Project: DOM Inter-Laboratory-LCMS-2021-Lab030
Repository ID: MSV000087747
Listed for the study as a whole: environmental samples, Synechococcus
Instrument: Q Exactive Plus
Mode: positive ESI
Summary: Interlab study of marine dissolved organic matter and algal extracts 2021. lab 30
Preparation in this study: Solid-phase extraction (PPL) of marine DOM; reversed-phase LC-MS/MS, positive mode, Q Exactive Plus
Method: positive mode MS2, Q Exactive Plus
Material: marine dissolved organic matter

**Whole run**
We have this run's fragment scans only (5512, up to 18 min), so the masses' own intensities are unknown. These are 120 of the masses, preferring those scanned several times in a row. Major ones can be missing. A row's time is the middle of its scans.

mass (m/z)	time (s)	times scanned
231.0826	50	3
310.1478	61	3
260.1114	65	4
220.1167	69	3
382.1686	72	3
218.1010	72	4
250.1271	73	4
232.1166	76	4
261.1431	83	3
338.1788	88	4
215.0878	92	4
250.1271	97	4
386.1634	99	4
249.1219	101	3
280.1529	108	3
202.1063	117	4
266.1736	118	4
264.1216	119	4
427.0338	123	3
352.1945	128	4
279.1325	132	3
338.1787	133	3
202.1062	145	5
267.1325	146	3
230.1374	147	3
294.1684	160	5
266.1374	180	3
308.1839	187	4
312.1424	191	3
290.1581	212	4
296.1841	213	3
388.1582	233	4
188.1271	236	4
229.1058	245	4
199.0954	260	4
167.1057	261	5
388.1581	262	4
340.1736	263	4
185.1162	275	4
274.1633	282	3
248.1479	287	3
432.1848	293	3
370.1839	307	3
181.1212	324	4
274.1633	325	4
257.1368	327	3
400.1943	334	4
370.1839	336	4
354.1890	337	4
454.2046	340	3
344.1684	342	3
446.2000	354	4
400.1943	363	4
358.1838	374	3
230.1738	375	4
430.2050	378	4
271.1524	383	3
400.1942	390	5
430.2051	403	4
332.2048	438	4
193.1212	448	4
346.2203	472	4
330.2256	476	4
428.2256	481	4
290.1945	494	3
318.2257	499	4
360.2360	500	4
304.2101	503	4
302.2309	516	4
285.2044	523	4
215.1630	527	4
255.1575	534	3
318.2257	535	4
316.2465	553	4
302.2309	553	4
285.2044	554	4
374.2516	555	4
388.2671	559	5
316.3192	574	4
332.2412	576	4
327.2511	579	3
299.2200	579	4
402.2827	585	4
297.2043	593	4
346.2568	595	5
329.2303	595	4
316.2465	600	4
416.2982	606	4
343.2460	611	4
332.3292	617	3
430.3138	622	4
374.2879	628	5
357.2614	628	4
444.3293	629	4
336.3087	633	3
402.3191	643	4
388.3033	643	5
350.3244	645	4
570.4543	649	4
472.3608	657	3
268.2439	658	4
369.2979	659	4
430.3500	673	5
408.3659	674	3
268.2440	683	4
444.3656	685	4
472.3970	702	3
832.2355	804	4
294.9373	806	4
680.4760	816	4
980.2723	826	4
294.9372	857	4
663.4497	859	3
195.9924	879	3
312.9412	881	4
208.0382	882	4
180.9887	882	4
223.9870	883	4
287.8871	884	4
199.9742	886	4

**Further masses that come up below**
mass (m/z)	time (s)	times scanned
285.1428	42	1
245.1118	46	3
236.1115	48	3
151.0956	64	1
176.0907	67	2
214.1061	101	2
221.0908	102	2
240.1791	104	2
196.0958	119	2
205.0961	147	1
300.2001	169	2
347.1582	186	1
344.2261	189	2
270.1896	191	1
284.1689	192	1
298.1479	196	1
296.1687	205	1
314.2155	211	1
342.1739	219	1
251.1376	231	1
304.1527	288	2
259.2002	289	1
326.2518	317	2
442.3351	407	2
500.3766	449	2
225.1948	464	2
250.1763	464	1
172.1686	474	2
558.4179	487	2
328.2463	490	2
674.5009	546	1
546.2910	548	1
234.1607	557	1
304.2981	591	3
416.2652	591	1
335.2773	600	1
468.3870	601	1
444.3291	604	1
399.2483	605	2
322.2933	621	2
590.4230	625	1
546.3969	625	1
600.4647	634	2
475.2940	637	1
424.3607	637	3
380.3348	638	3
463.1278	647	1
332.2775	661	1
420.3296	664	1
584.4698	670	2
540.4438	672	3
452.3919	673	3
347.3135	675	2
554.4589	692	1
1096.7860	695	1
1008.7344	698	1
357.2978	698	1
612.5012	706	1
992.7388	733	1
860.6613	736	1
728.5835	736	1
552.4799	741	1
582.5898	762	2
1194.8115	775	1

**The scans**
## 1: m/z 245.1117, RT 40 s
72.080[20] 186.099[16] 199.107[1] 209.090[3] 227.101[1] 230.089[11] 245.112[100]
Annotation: Likely palythine, COC1C(=N)CC(O)(CO)CC1=NCC(=O)O (C10H16N2O5, [M+H]+). Class: Carboxylic acids and derivatives.
Structure candidates for C10H16N2O5 [M+H]+, most likely first:
  palythine, COC1C(=N)CC(O)(CO)CC1=NCC(=O)O 83%
  other 17%
Fragment ions:
  245.112 precursor
  230.089 C9H14N2O5+•
  227.101 C10H15N2O4+ (loss of H2O)
  209.090 C10H13N2O3+ (loss of 2 H2O)
  199.107 C9H15N2O3+ (loss of CH2O2)
  72.080 C4H10N+

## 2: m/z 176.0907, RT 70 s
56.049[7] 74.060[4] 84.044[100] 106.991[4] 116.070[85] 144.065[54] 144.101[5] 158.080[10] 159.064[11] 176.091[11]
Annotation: Tentatively dimethyl 2-aminopentanedioate, COC(=O)CCC(N)C(=O)OC (C7H13NO4, [M+H]+). Class: Carboxylic acids and derivatives.
Structure candidates for C7H13NO4 [M+H]+, most likely first:
  dimethyl 2-aminopentanedioate, COC(=O)CCC(N)C(=O)OC 70%
  other 30%
Fragment ions:
  176.091 precursor
  159.064 C7H11O4+ (loss of NH3)
  158.080 C7H12NO3+ (loss of H2O)
  144.065 C6H10NO3+ (loss of CH4O)
  116.070 C5H10NO2+ (loss of C2H4O2)
  84.044 C4H6NO+ (loss of C3H8O3)
  74.060 C3H8NO+
  56.049 C3H6N+

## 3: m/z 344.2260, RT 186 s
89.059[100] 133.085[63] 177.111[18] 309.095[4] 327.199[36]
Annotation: C14H30O8, seen as [M+NH4]+; assigned to heptaethylene glycol, OCCOCCOCCOCCOCCOCCOCCO. Class: Organooxygen compounds.
Structure candidates for C14H30O8 [M+NH4]+, most likely first:
  heptaethylene glycol, OCCOCCOCCOCCOCCOCCOCCO 95%
  other 5%
Fragment ions:
  327.199 C14H31O8+ (loss of NH3)
  177.111 C8H17O4+
  133.085 C6H13O3+
  89.059 C4H9O2+

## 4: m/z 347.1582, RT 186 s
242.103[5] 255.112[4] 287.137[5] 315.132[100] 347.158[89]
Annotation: [M+H]+ of C18H22N2O5; a weak lead is COc1cc(-c2nc3c(n2O)C(=O)CC(C)(C)C3)cc(OC)c1OC or something close to it.
Fragment ions:
  347.158 precursor
  315.132 C17H19N2O4+ (loss of CH4O)
  287.137 C16H19N2O3+ (loss of C2H4O2)
  255.112 C15H15N2O2+ (loss of C3H8O3)

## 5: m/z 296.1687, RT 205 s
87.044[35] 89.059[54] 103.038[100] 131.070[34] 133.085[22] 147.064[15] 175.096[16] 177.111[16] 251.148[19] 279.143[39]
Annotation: Tentatively 1,4,7,10,13,16-hexaoxacyclooctadecan-2-one, O=C1COCCOCCOCCOCCOCCO1 (C12H22O7, [M+NH4]+).
Structure candidates for C12H22O7 [M+NH4]+, most likely first:
  1,4,7,10,13,16-hexaoxacyclooctadecan-2-one, O=C1COCCOCCOCCOCCOCCO1 66%
  other 34%
Fragment ions:
  279.143 C12H23O7+ (loss of NH3)
  251.148 C11H23O6+ (loss of CH3NO)
  177.111 C8H17O4+
  175.096 C8H15O4+
  147.064 C6H11O4+
  133.085 C6H13O3+
  131.070 C6H11O3+
  103.038 C4H7O3+
  89.059 C4H9O2+
  87.044 C4H7O2+

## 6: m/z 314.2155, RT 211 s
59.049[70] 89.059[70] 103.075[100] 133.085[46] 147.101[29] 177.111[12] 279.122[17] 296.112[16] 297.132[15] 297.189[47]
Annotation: Likely hexaethylene glycol monomethyl ether, COCCOCCOCCOCCOCCOCCO (C13H28O7, [M+NH4]+). Class: Organooxygen compounds.
Structure candidates for C13H28O7 [M+NH4]+, most likely first:
  hexaethylene glycol monomethyl ether, COCCOCCOCCOCCOCCOCCO 74%
  other 26%
Fragment ions:
  297.189 C13H29O7+ (loss of NH3)
  147.101 C7H15O3+
  133.085 C6H13O3+
  103.075 C5H11O2+
  89.059 C4H9O2+
  59.049 C3H7O+

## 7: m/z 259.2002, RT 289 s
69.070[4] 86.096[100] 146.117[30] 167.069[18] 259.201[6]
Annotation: [M+H]+ of C13H26N2O3; a weak lead is Leu-leu-ome, COC(=O)C(CC(C)C)NC(=O)C(N)CC(C)C or something close to it. Class: Carboxylic acids and derivatives.
Fragment ions:
  259.201 precursor
  146.117 C7H16NO2+
  86.096 C5H12N+
  69.070 C5H9+

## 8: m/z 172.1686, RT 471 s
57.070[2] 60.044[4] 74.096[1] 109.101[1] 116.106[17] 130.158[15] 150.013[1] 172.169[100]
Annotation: Likely N,N-Dibutylacetamide, CCCCN(CCCC)C(C)=O (C10H21NO, [M+H]+).
Structure candidates for C10H21NO [M+H]+, most likely first:
  N,N-Dibutylacetamide, CCCCN(CCCC)C(C)=O 71%
  other 29%
Fragment ions:
  172.169 precursor
  130.158 C8H20N+ (loss of C2H2O)
  116.106 C6H14NO+ (loss of C4H8)
  109.101 C8H13+
  74.096 C4H12N+ (loss of C6H10O)
  60.044 C2H6NO+
  57.070 C4H9+

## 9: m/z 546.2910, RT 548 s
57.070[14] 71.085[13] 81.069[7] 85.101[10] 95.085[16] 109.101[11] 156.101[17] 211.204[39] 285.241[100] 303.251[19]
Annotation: Tentatively the lipid SQMG 14:0 (C23H44O11S, [M+NH4]+).
Fragment ions:
  303.251 C17H35O4+
  285.241 C17H33O3+
  211.204 C14H27O+
  156.101 C8H14NO2+
  109.101 C8H13+
  95.085 C7H11+
  85.101 C6H13+
  81.069 C6H9+
  71.085 C5H11+
  57.070 C4H9+

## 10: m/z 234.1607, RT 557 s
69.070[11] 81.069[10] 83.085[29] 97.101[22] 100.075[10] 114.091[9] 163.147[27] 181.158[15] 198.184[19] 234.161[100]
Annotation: [M+H]+ of C12H24ClNO; a weak lead is 12-chlorododecanamide, NC(=O)CCCCCCCCCCCCl or something close to it.
Fragment ions:
  234.161 precursor
  198.184 C12H24NO+ (loss of HCl)
  114.091 C6H12NO+
  100.075 C5H10NO+
  97.101 C7H13+
  83.085 C6H11+
  81.069 C6H9+
  69.070 C5H9+

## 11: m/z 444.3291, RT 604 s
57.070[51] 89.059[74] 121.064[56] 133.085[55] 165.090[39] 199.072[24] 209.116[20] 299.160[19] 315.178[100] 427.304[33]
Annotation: Likely CC(C)(C)CC(C)(C)c1ccc(OCCOCCOCCOCCOCCO)cc1 (C24H42O6, [M+NH4]+). Class: Benzene and substituted derivatives.
Structure candidates for C24H42O6 [M+NH4]+, most likely first:
  CC(C)(C)CC(C)(C)c1ccc(OCCOCCOCCOCCOCCO)cc1 75%
  other 25%
Fragment ions:
  427.304 C24H43O6+ (loss of NH3)
  315.178 C16H27O6+
  209.116 C12H17O3+
  165.090 C10H13O2+
  121.064 C8H9O+
  57.070 C4H9+

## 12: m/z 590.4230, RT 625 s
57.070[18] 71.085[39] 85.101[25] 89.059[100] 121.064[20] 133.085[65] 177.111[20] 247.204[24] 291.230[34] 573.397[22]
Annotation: [M+NH4]+ of C31H56O9; a weak lead is CCCCCCCCCc1ccc(OCCOCCOCCOCCOCCOCCOCCOCCO)cc1 or something close to it. Class: Phenol ethers.
Structure candidates for C31H56O9 [M+NH4]+, most likely first:
  CCCCCCCCCc1ccc(OCCOCCOCCOCCOCCOCCOCCOCCO)cc1 30%
  CCCCCCC(C)(C)c1ccc(OCCOCCOCCOCCOCCOCCOCCOCCO)cc1 20%
  other 50%
Fragment ions:
  573.397 C31H57O9+ (loss of NH3)
  291.230 C19H31O2+
  247.204 C17H27O+
  121.064 C8H9O+
  85.101 C6H13+
  71.085 C5H11+
  57.070 C4H9+

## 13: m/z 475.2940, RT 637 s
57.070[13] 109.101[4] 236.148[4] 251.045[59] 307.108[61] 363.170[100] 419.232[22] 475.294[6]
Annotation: Tentatively bis(2,4-ditert-butylphenyl) hydrogen phosphate, CC(C)(C)c1ccc(OP(=O)(O)Oc2ccc(C(C)(C)C)cc2C(C)(C)C)c(C(C)(C)C)c1 (C28H43O4P, [M+H]+). Class: Organic phosphoric acids and derivatives.
Structure candidates for C28H43O4P [M+H]+, most likely first:
  bis(2,4-ditert-butylphenyl) hydrogen phosphate, CC(C)(C)c1ccc(OP(=O)(O)Oc2ccc(C(C)(C)C)cc2C(C)(C)C)c(C(C)(C)C)c1 57%
  other 43%
Fragment ions:
  475.294 precursor
  419.232 C24H36O4P+ (loss of C4H8)
  363.170 C20H28O4P+
  307.108 C16H20O4P+
  251.045 C12H12O4P+
  109.101 C8H13+
  57.070 C4H9+

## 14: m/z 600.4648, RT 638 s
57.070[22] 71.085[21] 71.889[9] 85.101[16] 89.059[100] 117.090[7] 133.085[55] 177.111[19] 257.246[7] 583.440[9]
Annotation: C30H62O10, seen as [M+NH4]+. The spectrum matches Polidocanol, CCCCCCCCCCCCOCCOCCOCCOCCOCCOCCOCCOCCOCCO (MSI level 2). The spectrum does not place double bonds or branches. Belongs to Organic oxygen compounds / Organooxygen compounds.
Fragment ions:
  583.440 C30H63O10+ (loss of NH3)
  257.246 C16H33O2+
  177.111 C8H17O4+
  133.085 C6H13O3+
  117.090 C6H13O2+
  89.059 C4H9O2+
  85.101 C6H13+
  71.085 C5H11+
  57.070 C4H9+

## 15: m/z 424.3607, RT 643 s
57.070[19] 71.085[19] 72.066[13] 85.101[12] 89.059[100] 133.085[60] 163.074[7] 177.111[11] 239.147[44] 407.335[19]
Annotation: Likely Laureth-5, CCCCCCCCCCCCOCCOCCOCCOCCOCCO or a close isomer (C22H46O6, [M+NH4]+). Class: Organooxygen compounds.
Fragment ions:
  407.335 C22H47O6+ (loss of NH3)
  239.147 C10H23O6+
  85.101 C6H13+
  71.085 C5H11+
  57.070 C4H9+

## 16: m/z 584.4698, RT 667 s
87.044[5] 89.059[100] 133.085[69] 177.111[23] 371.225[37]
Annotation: [M+NH4]+ of C30H62O9; a weak lead is CCCCCCCCCCCCCCOCCOCCOCCOCCOCCOCCOCCOCCO or something close to it. Class: Organooxygen compounds.
Fragment ions:
  371.225 C16H35O9+
  177.111 C8H17O4+
  133.085 C6H13O3+
  89.059 C4H9O2+
  87.044 C4H7O2+

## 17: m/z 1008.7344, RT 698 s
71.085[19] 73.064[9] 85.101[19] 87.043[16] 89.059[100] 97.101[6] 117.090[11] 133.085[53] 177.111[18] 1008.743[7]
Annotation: [M+NH4]+ of C50H102O18; a weak lead is CCCCCCCCCCCCCCCCOCCOCCOCCOCCOCCOCCOCCOCCOCCOCCOCCOCCOCCOCCOCCOCCOCCO or something close to it.
Fragment ions:
  1008.743 precursor
  177.111 C8H17O4+
  133.085 C6H13O3+
  117.090 C6H13O2+
  97.101 C7H13+
  89.059 C4H9O2+
  87.043 C4H7O2+
  85.101 C6H13+
  73.064 C4H9O+
  71.085 C5H11+

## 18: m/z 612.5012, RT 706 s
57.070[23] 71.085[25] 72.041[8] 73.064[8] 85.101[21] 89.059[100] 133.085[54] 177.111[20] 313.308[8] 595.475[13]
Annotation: [M+NH4]+ of C32H66O9; a weak lead is CCCCCCCCCCCCOCCOCCOCCOCCOCCOCCOCCOCCOCCCC or something close to it. Class: Organooxygen compounds.
Fragment ions:
  595.475 C32H67O9+ (loss of NH3)
  313.308 C20H41O2+
  85.101 C6H13+
  73.064 C4H9O+
  71.085 C5H11+
  57.070 C4H9+

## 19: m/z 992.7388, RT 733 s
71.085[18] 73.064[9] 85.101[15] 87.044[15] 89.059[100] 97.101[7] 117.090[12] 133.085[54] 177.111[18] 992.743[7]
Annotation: [M+NH4]+ of C50H102O17; a weak lead is CCCCCCCCCCCCCCCCCCOCCOCCOCCOCCOCCOCCOCCOCCOCCOCCOCCOCCOCCOCCOCCOCCO or something close to it.
Fragment ions:
  992.743 precursor
  177.111 C8H17O4+
  133.085 C6H13O3+
  117.090 C6H13O2+
  97.101 C7H13+
  89.059 C4H9O2+
  87.044 C4H7O2+
  85.101 C6H13+
  73.064 C4H9O+
  71.085 C5H11+

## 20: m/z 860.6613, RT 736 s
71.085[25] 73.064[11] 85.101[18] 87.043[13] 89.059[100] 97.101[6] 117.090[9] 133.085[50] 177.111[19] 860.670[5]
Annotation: [M+NH4]+ of C44H90O14; a weak lead is CCCCCCCCCCCCCCCCCCOCCOCCOCCOCCOCCOCCOCCOCCOCCOCCOCCOCCOCCO or something close to it. Class: Organooxygen compounds.
Fragment ions:
  860.670 precursor
  177.111 C8H17O4+
  133.085 C6H13O3+
  117.090 C6H13O2+
  97.101 C7H13+
  89.059 C4H9O2+
  87.043 C4H7O2+
  85.101 C6H13+
  73.064 C4H9O+
  71.085 C5H11+

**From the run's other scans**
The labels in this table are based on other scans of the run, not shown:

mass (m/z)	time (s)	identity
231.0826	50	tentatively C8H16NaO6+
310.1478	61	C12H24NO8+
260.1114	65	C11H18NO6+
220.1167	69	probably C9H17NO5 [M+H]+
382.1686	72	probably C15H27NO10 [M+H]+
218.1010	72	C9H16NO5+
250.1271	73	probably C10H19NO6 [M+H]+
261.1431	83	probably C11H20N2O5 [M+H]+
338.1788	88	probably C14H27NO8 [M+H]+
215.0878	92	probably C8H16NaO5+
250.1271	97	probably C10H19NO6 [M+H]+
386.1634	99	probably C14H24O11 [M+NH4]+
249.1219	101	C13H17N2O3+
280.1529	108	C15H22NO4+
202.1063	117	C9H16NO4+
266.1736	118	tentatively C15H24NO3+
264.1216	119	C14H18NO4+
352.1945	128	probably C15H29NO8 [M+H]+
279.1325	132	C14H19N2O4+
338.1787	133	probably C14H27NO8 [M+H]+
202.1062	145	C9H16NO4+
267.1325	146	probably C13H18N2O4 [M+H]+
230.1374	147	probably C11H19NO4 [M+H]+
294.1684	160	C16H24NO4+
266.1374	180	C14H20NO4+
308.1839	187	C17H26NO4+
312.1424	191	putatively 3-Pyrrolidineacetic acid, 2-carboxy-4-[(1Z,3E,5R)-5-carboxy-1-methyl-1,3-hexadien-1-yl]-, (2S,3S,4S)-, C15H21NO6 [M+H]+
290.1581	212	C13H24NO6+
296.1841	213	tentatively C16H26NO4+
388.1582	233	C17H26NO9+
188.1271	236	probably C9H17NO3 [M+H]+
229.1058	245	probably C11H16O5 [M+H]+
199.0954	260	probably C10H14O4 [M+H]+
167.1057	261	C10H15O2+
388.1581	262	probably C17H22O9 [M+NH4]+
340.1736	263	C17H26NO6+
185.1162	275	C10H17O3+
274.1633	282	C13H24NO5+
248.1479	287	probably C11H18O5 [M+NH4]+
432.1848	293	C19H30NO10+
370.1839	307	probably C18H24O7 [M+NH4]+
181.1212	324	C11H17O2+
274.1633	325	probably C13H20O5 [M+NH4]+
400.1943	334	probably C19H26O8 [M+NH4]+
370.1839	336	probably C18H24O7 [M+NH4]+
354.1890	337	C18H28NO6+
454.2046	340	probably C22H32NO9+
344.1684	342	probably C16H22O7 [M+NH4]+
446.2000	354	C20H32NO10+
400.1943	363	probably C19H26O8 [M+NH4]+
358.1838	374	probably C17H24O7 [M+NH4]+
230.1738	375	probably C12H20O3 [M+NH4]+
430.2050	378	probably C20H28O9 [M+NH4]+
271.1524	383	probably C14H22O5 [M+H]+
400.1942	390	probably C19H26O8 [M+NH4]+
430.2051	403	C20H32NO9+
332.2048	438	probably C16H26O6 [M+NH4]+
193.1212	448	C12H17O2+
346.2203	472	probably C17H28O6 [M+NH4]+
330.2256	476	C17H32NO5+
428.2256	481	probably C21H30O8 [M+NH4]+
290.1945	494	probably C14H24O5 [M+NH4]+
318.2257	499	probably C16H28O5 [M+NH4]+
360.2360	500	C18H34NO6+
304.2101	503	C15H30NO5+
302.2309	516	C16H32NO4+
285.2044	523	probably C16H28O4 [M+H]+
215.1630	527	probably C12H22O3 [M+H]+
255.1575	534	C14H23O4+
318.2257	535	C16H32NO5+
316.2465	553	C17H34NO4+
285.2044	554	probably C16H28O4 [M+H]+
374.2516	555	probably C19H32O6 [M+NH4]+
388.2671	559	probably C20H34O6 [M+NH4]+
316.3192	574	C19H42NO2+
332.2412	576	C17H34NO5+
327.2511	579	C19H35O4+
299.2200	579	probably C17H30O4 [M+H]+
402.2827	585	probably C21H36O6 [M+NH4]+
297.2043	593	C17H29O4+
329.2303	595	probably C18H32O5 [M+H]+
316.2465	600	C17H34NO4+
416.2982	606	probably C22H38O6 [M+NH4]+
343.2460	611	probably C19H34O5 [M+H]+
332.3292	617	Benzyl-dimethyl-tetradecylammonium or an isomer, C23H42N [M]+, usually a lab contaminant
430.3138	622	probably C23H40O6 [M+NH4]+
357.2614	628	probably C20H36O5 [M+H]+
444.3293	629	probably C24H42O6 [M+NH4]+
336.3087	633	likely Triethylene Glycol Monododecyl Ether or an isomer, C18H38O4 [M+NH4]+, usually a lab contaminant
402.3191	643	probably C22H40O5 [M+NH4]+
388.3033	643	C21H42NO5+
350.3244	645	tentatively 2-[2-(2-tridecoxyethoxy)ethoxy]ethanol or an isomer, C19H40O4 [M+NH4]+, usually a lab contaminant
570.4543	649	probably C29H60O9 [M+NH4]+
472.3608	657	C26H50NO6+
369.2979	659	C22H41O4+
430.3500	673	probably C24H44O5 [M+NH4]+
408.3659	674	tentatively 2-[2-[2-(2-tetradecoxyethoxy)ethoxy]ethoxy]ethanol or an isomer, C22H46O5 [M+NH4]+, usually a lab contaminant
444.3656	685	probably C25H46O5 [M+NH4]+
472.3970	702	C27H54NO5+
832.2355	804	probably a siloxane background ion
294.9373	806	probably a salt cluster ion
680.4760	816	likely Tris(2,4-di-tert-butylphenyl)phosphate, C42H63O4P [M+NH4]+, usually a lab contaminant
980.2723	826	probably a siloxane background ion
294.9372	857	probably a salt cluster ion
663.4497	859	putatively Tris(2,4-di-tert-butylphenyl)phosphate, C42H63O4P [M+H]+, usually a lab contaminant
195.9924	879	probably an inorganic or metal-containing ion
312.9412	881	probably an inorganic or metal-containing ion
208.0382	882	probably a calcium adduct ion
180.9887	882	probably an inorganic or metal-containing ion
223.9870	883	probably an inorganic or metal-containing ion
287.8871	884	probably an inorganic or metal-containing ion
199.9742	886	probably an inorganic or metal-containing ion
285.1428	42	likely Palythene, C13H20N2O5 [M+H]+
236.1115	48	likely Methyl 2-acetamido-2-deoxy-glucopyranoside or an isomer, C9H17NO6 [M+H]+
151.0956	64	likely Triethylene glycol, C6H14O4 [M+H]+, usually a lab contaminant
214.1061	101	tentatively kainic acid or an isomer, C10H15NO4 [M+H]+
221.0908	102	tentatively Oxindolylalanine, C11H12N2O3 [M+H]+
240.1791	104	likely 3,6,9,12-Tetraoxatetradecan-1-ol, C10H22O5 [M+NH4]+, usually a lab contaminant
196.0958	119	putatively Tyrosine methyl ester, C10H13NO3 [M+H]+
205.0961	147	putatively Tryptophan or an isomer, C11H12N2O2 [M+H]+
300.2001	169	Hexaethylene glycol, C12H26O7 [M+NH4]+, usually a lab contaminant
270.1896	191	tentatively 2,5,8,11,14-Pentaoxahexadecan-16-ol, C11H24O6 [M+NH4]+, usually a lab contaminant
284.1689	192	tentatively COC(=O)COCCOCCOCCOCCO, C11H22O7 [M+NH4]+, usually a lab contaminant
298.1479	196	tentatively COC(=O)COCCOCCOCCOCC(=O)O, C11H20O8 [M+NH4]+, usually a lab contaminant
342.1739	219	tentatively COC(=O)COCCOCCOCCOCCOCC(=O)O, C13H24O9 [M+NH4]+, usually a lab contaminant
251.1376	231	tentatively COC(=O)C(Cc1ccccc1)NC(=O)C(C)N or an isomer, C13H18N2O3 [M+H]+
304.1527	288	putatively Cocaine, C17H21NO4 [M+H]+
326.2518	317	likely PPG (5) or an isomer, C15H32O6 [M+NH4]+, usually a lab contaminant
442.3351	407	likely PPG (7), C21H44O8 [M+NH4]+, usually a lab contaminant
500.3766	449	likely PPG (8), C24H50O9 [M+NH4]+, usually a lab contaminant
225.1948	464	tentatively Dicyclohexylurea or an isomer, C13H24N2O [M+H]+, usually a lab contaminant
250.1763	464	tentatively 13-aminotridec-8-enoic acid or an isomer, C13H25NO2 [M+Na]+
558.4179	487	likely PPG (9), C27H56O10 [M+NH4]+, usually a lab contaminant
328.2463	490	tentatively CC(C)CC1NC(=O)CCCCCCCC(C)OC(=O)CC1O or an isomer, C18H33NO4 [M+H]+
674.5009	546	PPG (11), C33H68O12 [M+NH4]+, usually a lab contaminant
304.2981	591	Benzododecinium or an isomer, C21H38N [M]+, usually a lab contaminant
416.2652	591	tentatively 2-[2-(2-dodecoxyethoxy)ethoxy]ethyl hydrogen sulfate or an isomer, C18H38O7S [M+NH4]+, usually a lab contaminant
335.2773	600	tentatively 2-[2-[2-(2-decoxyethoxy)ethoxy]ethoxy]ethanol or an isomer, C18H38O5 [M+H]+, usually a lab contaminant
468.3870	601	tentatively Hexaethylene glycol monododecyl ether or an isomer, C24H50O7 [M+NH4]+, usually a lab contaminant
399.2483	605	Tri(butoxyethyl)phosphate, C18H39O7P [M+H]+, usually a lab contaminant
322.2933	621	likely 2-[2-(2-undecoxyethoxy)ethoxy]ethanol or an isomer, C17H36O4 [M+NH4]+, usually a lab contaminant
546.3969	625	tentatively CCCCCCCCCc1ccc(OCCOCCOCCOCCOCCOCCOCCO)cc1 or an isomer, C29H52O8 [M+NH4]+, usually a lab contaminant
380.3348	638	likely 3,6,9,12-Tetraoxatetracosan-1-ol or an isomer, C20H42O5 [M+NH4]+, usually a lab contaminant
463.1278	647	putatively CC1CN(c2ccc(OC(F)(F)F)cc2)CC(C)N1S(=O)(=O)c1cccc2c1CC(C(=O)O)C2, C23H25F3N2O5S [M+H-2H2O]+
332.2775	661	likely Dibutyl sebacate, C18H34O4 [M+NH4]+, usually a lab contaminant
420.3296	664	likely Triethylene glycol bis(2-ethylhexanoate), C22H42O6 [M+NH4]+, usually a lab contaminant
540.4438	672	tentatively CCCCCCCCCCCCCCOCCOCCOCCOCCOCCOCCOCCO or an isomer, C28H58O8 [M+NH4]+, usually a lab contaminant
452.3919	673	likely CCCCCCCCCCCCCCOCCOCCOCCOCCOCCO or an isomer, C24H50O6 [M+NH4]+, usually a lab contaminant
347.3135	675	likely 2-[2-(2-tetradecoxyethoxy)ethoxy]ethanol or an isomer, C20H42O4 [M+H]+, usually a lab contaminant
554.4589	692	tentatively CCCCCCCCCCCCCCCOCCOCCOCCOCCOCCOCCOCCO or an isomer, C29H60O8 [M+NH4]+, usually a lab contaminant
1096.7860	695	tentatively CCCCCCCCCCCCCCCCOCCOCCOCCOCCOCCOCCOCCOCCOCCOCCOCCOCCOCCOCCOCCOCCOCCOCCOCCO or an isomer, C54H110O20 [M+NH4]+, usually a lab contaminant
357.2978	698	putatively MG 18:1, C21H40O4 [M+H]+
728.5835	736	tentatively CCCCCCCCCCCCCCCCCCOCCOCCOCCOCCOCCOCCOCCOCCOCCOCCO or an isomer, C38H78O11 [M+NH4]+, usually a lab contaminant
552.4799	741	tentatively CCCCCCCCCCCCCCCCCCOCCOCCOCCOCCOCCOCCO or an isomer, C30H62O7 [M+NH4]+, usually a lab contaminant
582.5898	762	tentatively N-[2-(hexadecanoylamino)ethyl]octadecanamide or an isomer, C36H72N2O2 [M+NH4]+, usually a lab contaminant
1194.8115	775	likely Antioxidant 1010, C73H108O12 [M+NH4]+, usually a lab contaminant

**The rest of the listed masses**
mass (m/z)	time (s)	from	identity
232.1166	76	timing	probably [M+H-H2O]+ of the molecule that gives 250.1271 (C10H19NO6)
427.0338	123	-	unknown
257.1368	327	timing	probably [M+H]+ of the molecule that gives 274.1633 (C13H20O5)
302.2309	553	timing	probably [M+NH4]+ of the molecule that gives 285.2044 (C16H28O4)
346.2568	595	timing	probably [M+NH4]+ of the molecule that gives 329.2303 (C18H32O5)
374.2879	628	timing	probably [M+NH4]+ of the molecule that gives 357.2614 (C20H36O5)
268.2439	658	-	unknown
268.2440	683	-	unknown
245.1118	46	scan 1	likely palythine, C10H16N2O5 [M+H]+
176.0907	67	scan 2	tentatively dimethyl 2-aminopentanedioate, C7H13NO4 [M+H]+
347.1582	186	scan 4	tentatively COc1cc(-c2nc3c(n2O)C(=O)CC(C)(C)C3)cc(OC)c1OC or an isomer, C18H22N2O5 [M+H]+
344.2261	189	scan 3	heptaethylene glycol, C14H30O8 [M+NH4]+, usually a lab contaminant
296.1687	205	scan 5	tentatively 1,4,7,10,13,16-hexaoxacyclooctadecan-2-one, C12H22O7 [M+NH4]+, usually a lab contaminant
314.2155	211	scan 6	likely hexaethylene glycol monomethyl ether, C13H28O7 [M+NH4]+, usually a lab contaminant
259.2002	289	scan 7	tentatively Leu-leu-ome or an isomer, C13H26N2O3 [M+H]+
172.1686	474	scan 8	likely N,N-Dibutylacetamide, C10H21NO [M+H]+, usually a lab contaminant
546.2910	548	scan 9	tentatively SQMG 14:0, C23H44O11S [M+NH4]+
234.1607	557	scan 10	tentatively 12-chlorododecanamide or an isomer, C12H24ClNO [M+H]+
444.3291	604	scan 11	likely CC(C)(C)CC(C)(C)c1ccc(OCCOCCOCCOCCOCCO)cc1, C24H42O6 [M+NH4]+, usually a lab contaminant
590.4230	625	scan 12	tentatively CCCCCCCCCc1ccc(OCCOCCOCCOCCOCCOCCOCCOCCO)cc1 or an isomer, C31H56O9 [M+NH4]+, usually a lab contaminant
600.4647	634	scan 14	putatively Polidocanol or an isomer, C30H62O10 [M+NH4]+, usually a lab contaminant
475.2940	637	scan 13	tentatively bis(2,4-ditert-butylphenyl) hydrogen phosphate, C28H43O4P [M+H]+, usually a lab contaminant
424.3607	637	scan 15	likely Laureth-5 or an isomer, C22H46O6 [M+NH4]+, usually a lab contaminant
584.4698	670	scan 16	tentatively CCCCCCCCCCCCCCOCCOCCOCCOCCOCCOCCOCCOCCO or an isomer, C30H62O9 [M+NH4]+, usually a lab contaminant
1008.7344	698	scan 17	tentatively CCCCCCCCCCCCCCCCOCCOCCOCCOCCOCCOCCOCCOCCOCCOCCOCCOCCOCCOCCOCCOCCOCCO or an isomer, C50H102O18 [M+NH4]+, usually a lab contaminant
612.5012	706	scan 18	tentatively CCCCCCCCCCCCOCCOCCOCCOCCOCCOCCOCCOCCOCCCC or an isomer, C32H66O9 [M+NH4]+, usually a lab contaminant
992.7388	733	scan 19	tentatively CCCCCCCCCCCCCCCCCCOCCOCCOCCOCCOCCOCCOCCOCCOCCOCCOCCOCCOCCOCCOCCOCCO or an isomer, C50H102O17 [M+NH4]+, usually a lab contaminant
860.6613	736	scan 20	tentatively CCCCCCCCCCCCCCCCCCOCCOCCOCCOCCOCCOCCOCCOCCOCCOCCOCCOCCOCCO or an isomer, C44H90O14 [M+NH4]+, usually a lab contaminant

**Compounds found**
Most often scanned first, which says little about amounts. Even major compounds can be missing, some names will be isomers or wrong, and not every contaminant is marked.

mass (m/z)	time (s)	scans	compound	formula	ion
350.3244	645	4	tentatively 2-[2-(2-tridecoxyethoxy)ethoxy]ethanol or an isomer, usually a lab contaminant	C19H40O4	[M+NH4]+
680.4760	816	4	likely Tris(2,4-di-tert-butylphenyl)phosphate, usually a lab contaminant	C42H63O4P	[M+NH4]+
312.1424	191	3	putatively 3-Pyrrolidineacetic acid, 2-carboxy-4-[(1Z,3E,5R)-5-carboxy-1-methyl-1,3-hexadien-1-yl]-, (2S,3S,4S)-	C15H21NO6	[M+H]+
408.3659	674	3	tentatively 2-[2-[2-(2-tetradecoxyethoxy)ethoxy]ethoxy]ethanol or an isomer, usually a lab contaminant	C22H46O5	[M+NH4]+
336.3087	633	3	likely Triethylene Glycol Monododecyl Ether or an isomer, usually a lab contaminant	C18H38O4	[M+NH4]+
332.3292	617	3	Benzyl-dimethyl-tetradecylammonium or an isomer, usually a lab contaminant	C23H42N	[M]+
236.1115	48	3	likely Methyl 2-acetamido-2-deoxy-glucopyranoside or an isomer	C9H17NO6	[M+H]+
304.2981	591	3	Benzododecinium or an isomer, usually a lab contaminant	C21H38N	[M]+
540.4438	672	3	tentatively CCCCCCCCCCCCCCOCCOCCOCCOCCOCCOCCOCCO or an isomer, usually a lab contaminant	C28H58O8	[M+NH4]+
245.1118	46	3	likely palythine	C10H16N2O5	[M+H]+
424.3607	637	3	likely Laureth-5 or an isomer, usually a lab contaminant	C22H46O6	[M+NH4]+
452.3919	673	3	likely CCCCCCCCCCCCCCOCCOCCOCCOCCOCCO or an isomer, usually a lab contaminant	C24H50O6	[M+NH4]+
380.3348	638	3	likely 3,6,9,12-Tetraoxatetracosan-1-ol or an isomer, usually a lab contaminant	C20H42O5	[M+NH4]+
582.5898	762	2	tentatively N-[2-(hexadecanoylamino)ethyl]octadecanamide or an isomer, usually a lab contaminant	C36H72N2O2	[M+NH4]+
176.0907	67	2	tentatively dimethyl 2-aminopentanedioate	C7H13NO4	[M+H]+
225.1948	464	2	tentatively Dicyclohexylurea or an isomer, usually a lab contaminant	C13H24N2O	[M+H]+
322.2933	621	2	likely 2-[2-(2-undecoxyethoxy)ethoxy]ethanol or an isomer, usually a lab contaminant	C17H36O4	[M+NH4]+
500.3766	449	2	likely PPG (8), usually a lab contaminant	C24H50O9	[M+NH4]+
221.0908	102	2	tentatively Oxindolylalanine	C11H12N2O3	[M+H]+
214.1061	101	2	tentatively kainic acid or an isomer	C10H15NO4	[M+H]+
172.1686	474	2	likely N,N-Dibutylacetamide, usually a lab contaminant	C10H21NO	[M+H]+
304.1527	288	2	putatively Cocaine	C17H21NO4	[M+H]+
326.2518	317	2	likely PPG (5) or an isomer, usually a lab contaminant	C15H32O6	[M+NH4]+
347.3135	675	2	likely 2-[2-(2-tetradecoxyethoxy)ethoxy]ethanol or an isomer, usually a lab contaminant	C20H42O4	[M+H]+
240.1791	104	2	likely 3,6,9,12-Tetraoxatetradecan-1-ol, usually a lab contaminant	C10H22O5	[M+NH4]+
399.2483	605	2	Tri(butoxyethyl)phosphate, usually a lab contaminant	C18H39O7P	[M+H]+
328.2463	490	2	tentatively CC(C)CC1NC(=O)CCCCCCCC(C)OC(=O)CC1O or an isomer	C18H33NO4	[M+H]+
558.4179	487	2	likely PPG (9), usually a lab contaminant	C27H56O10	[M+NH4]+
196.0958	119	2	putatively Tyrosine methyl ester	C10H13NO3	[M+H]+
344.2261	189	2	heptaethylene glycol, usually a lab contaminant	C14H30O8	[M+NH4]+
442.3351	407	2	likely PPG (7), usually a lab contaminant	C21H44O8	[M+NH4]+
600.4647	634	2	putatively Polidocanol or an isomer, usually a lab contaminant	C30H62O10	[M+NH4]+
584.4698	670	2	tentatively CCCCCCCCCCCCCCOCCOCCOCCOCCOCCOCCOCCOCCO or an isomer, usually a lab contaminant	C30H62O9	[M+NH4]+
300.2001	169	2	Hexaethylene glycol, usually a lab contaminant	C12H26O7	[M+NH4]+
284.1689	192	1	tentatively COC(=O)COCCOCCOCCOCCO, usually a lab contaminant	C11H22O7	[M+NH4]+
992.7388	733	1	tentatively CCCCCCCCCCCCCCCCCCOCCOCCOCCOCCOCCOCCOCCOCCOCCOCCOCCOCCOCCOCCOCCOCCO or an isomer, usually a lab contaminant	C50H102O17	[M+NH4]+
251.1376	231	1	tentatively COC(=O)C(Cc1ccccc1)NC(=O)C(C)N or an isomer	C13H18N2O3	[M+H]+
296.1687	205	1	tentatively 1,4,7,10,13,16-hexaoxacyclooctadecan-2-one, usually a lab contaminant	C12H22O7	[M+NH4]+
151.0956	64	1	likely Triethylene glycol, usually a lab contaminant	C6H14O4	[M+H]+
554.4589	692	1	tentatively CCCCCCCCCCCCCCCOCCOCCOCCOCCOCCOCCOCCO or an isomer, usually a lab contaminant	C29H60O8	[M+NH4]+
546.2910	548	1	tentatively SQMG 14:0	C23H44O11S	[M+NH4]+
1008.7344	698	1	tentatively CCCCCCCCCCCCCCCCOCCOCCOCCOCCOCCOCCOCCOCCOCCOCCOCCOCCOCCOCCOCCOCCOCCO or an isomer, usually a lab contaminant	C50H102O18	[M+NH4]+
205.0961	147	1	putatively Tryptophan or an isomer	C11H12N2O2	[M+H]+
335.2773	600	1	tentatively 2-[2-[2-(2-decoxyethoxy)ethoxy]ethoxy]ethanol or an isomer, usually a lab contaminant	C18H38O5	[M+H]+
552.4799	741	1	tentatively CCCCCCCCCCCCCCCCCCOCCOCCOCCOCCOCCOCCO or an isomer, usually a lab contaminant	C30H62O7	[M+NH4]+
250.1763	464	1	tentatively 13-aminotridec-8-enoic acid or an isomer	C13H25NO2	[M+Na]+
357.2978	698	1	putatively MG 18:1	C21H40O4	[M+H]+
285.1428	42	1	likely Palythene	C13H20N2O5	[M+H]+
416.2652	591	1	tentatively 2-[2-(2-dodecoxyethoxy)ethoxy]ethyl hydrogen sulfate or an isomer, usually a lab contaminant	C18H38O7S	[M+NH4]+
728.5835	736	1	tentatively CCCCCCCCCCCCCCCCCCOCCOCCOCCOCCOCCOCCOCCOCCOCCOCCO or an isomer, usually a lab contaminant	C38H78O11	[M+NH4]+
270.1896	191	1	tentatively 2,5,8,11,14-Pentaoxahexadecan-16-ol, usually a lab contaminant	C11H24O6	[M+NH4]+
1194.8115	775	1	likely Antioxidant 1010, usually a lab contaminant	C73H108O12	[M+NH4]+
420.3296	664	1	likely Triethylene glycol bis(2-ethylhexanoate), usually a lab contaminant	C22H42O6	[M+NH4]+
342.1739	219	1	tentatively COC(=O)COCCOCCOCCOCCOCC(=O)O, usually a lab contaminant	C13H24O9	[M+NH4]+
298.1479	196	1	tentatively COC(=O)COCCOCCOCCOCC(=O)O, usually a lab contaminant	C11H20O8	[M+NH4]+
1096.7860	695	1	tentatively CCCCCCCCCCCCCCCCOCCOCCOCCOCCOCCOCCOCCOCCOCCOCCOCCOCCOCCOCCOCCOCCOCCOCCOCCO or an isomer, usually a lab contaminant	C54H110O20	[M+NH4]+
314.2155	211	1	likely hexaethylene glycol monomethyl ether, usually a lab contaminant	C13H28O7	[M+NH4]+
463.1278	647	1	putatively CC1CN(c2ccc(OC(F)(F)F)cc2)CC(C)N1S(=O)(=O)c1cccc2c1CC(C(=O)O)C2	C23H25F3N2O5S	[M+H-2H2O]+
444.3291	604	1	likely CC(C)(C)CC(C)(C)c1ccc(OCCOCCOCCOCCOCCO)cc1, usually a lab contaminant	C24H42O6	[M+NH4]+
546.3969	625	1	tentatively CCCCCCCCCc1ccc(OCCOCCOCCOCCOCCOCCOCCO)cc1 or an isomer, usually a lab contaminant	C29H52O8	[M+NH4]+
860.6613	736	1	tentatively CCCCCCCCCCCCCCCCCCOCCOCCOCCOCCOCCOCCOCCOCCOCCOCCOCCOCCOCCO or an isomer, usually a lab contaminant	C44H90O14	[M+NH4]+
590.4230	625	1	tentatively CCCCCCCCCc1ccc(OCCOCCOCCOCCOCCOCCOCCOCCO)cc1 or an isomer, usually a lab contaminant	C31H56O9	[M+NH4]+
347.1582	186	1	tentatively COc1cc(-c2nc3c(n2O)C(=O)CC(C)(C)C3)cc(OC)c1OC or an isomer	C18H22N2O5	[M+H]+
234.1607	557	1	tentatively 12-chlorododecanamide or an isomer	C12H24ClNO	[M+H]+
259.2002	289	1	tentatively Leu-leu-ome or an isomer	C13H26N2O3	[M+H]+
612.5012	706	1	tentatively CCCCCCCCCCCCOCCOCCOCCOCCOCCOCCOCCOCCOCCCC or an isomer, usually a lab contaminant	C32H66O9	[M+NH4]+
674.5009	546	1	PPG (11), usually a lab contaminant	C33H68O12	[M+NH4]+
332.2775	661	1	likely Dibutyl sebacate, usually a lab contaminant	C18H34O4	[M+NH4]+
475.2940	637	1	tentatively bis(2,4-ditert-butylphenyl) hydrogen phosphate, usually a lab contaminant	C28H43O4P	[M+H]+
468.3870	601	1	tentatively Hexaethylene glycol monododecyl ether or an isomer, usually a lab contaminant	C24H50O7	[M+NH4]+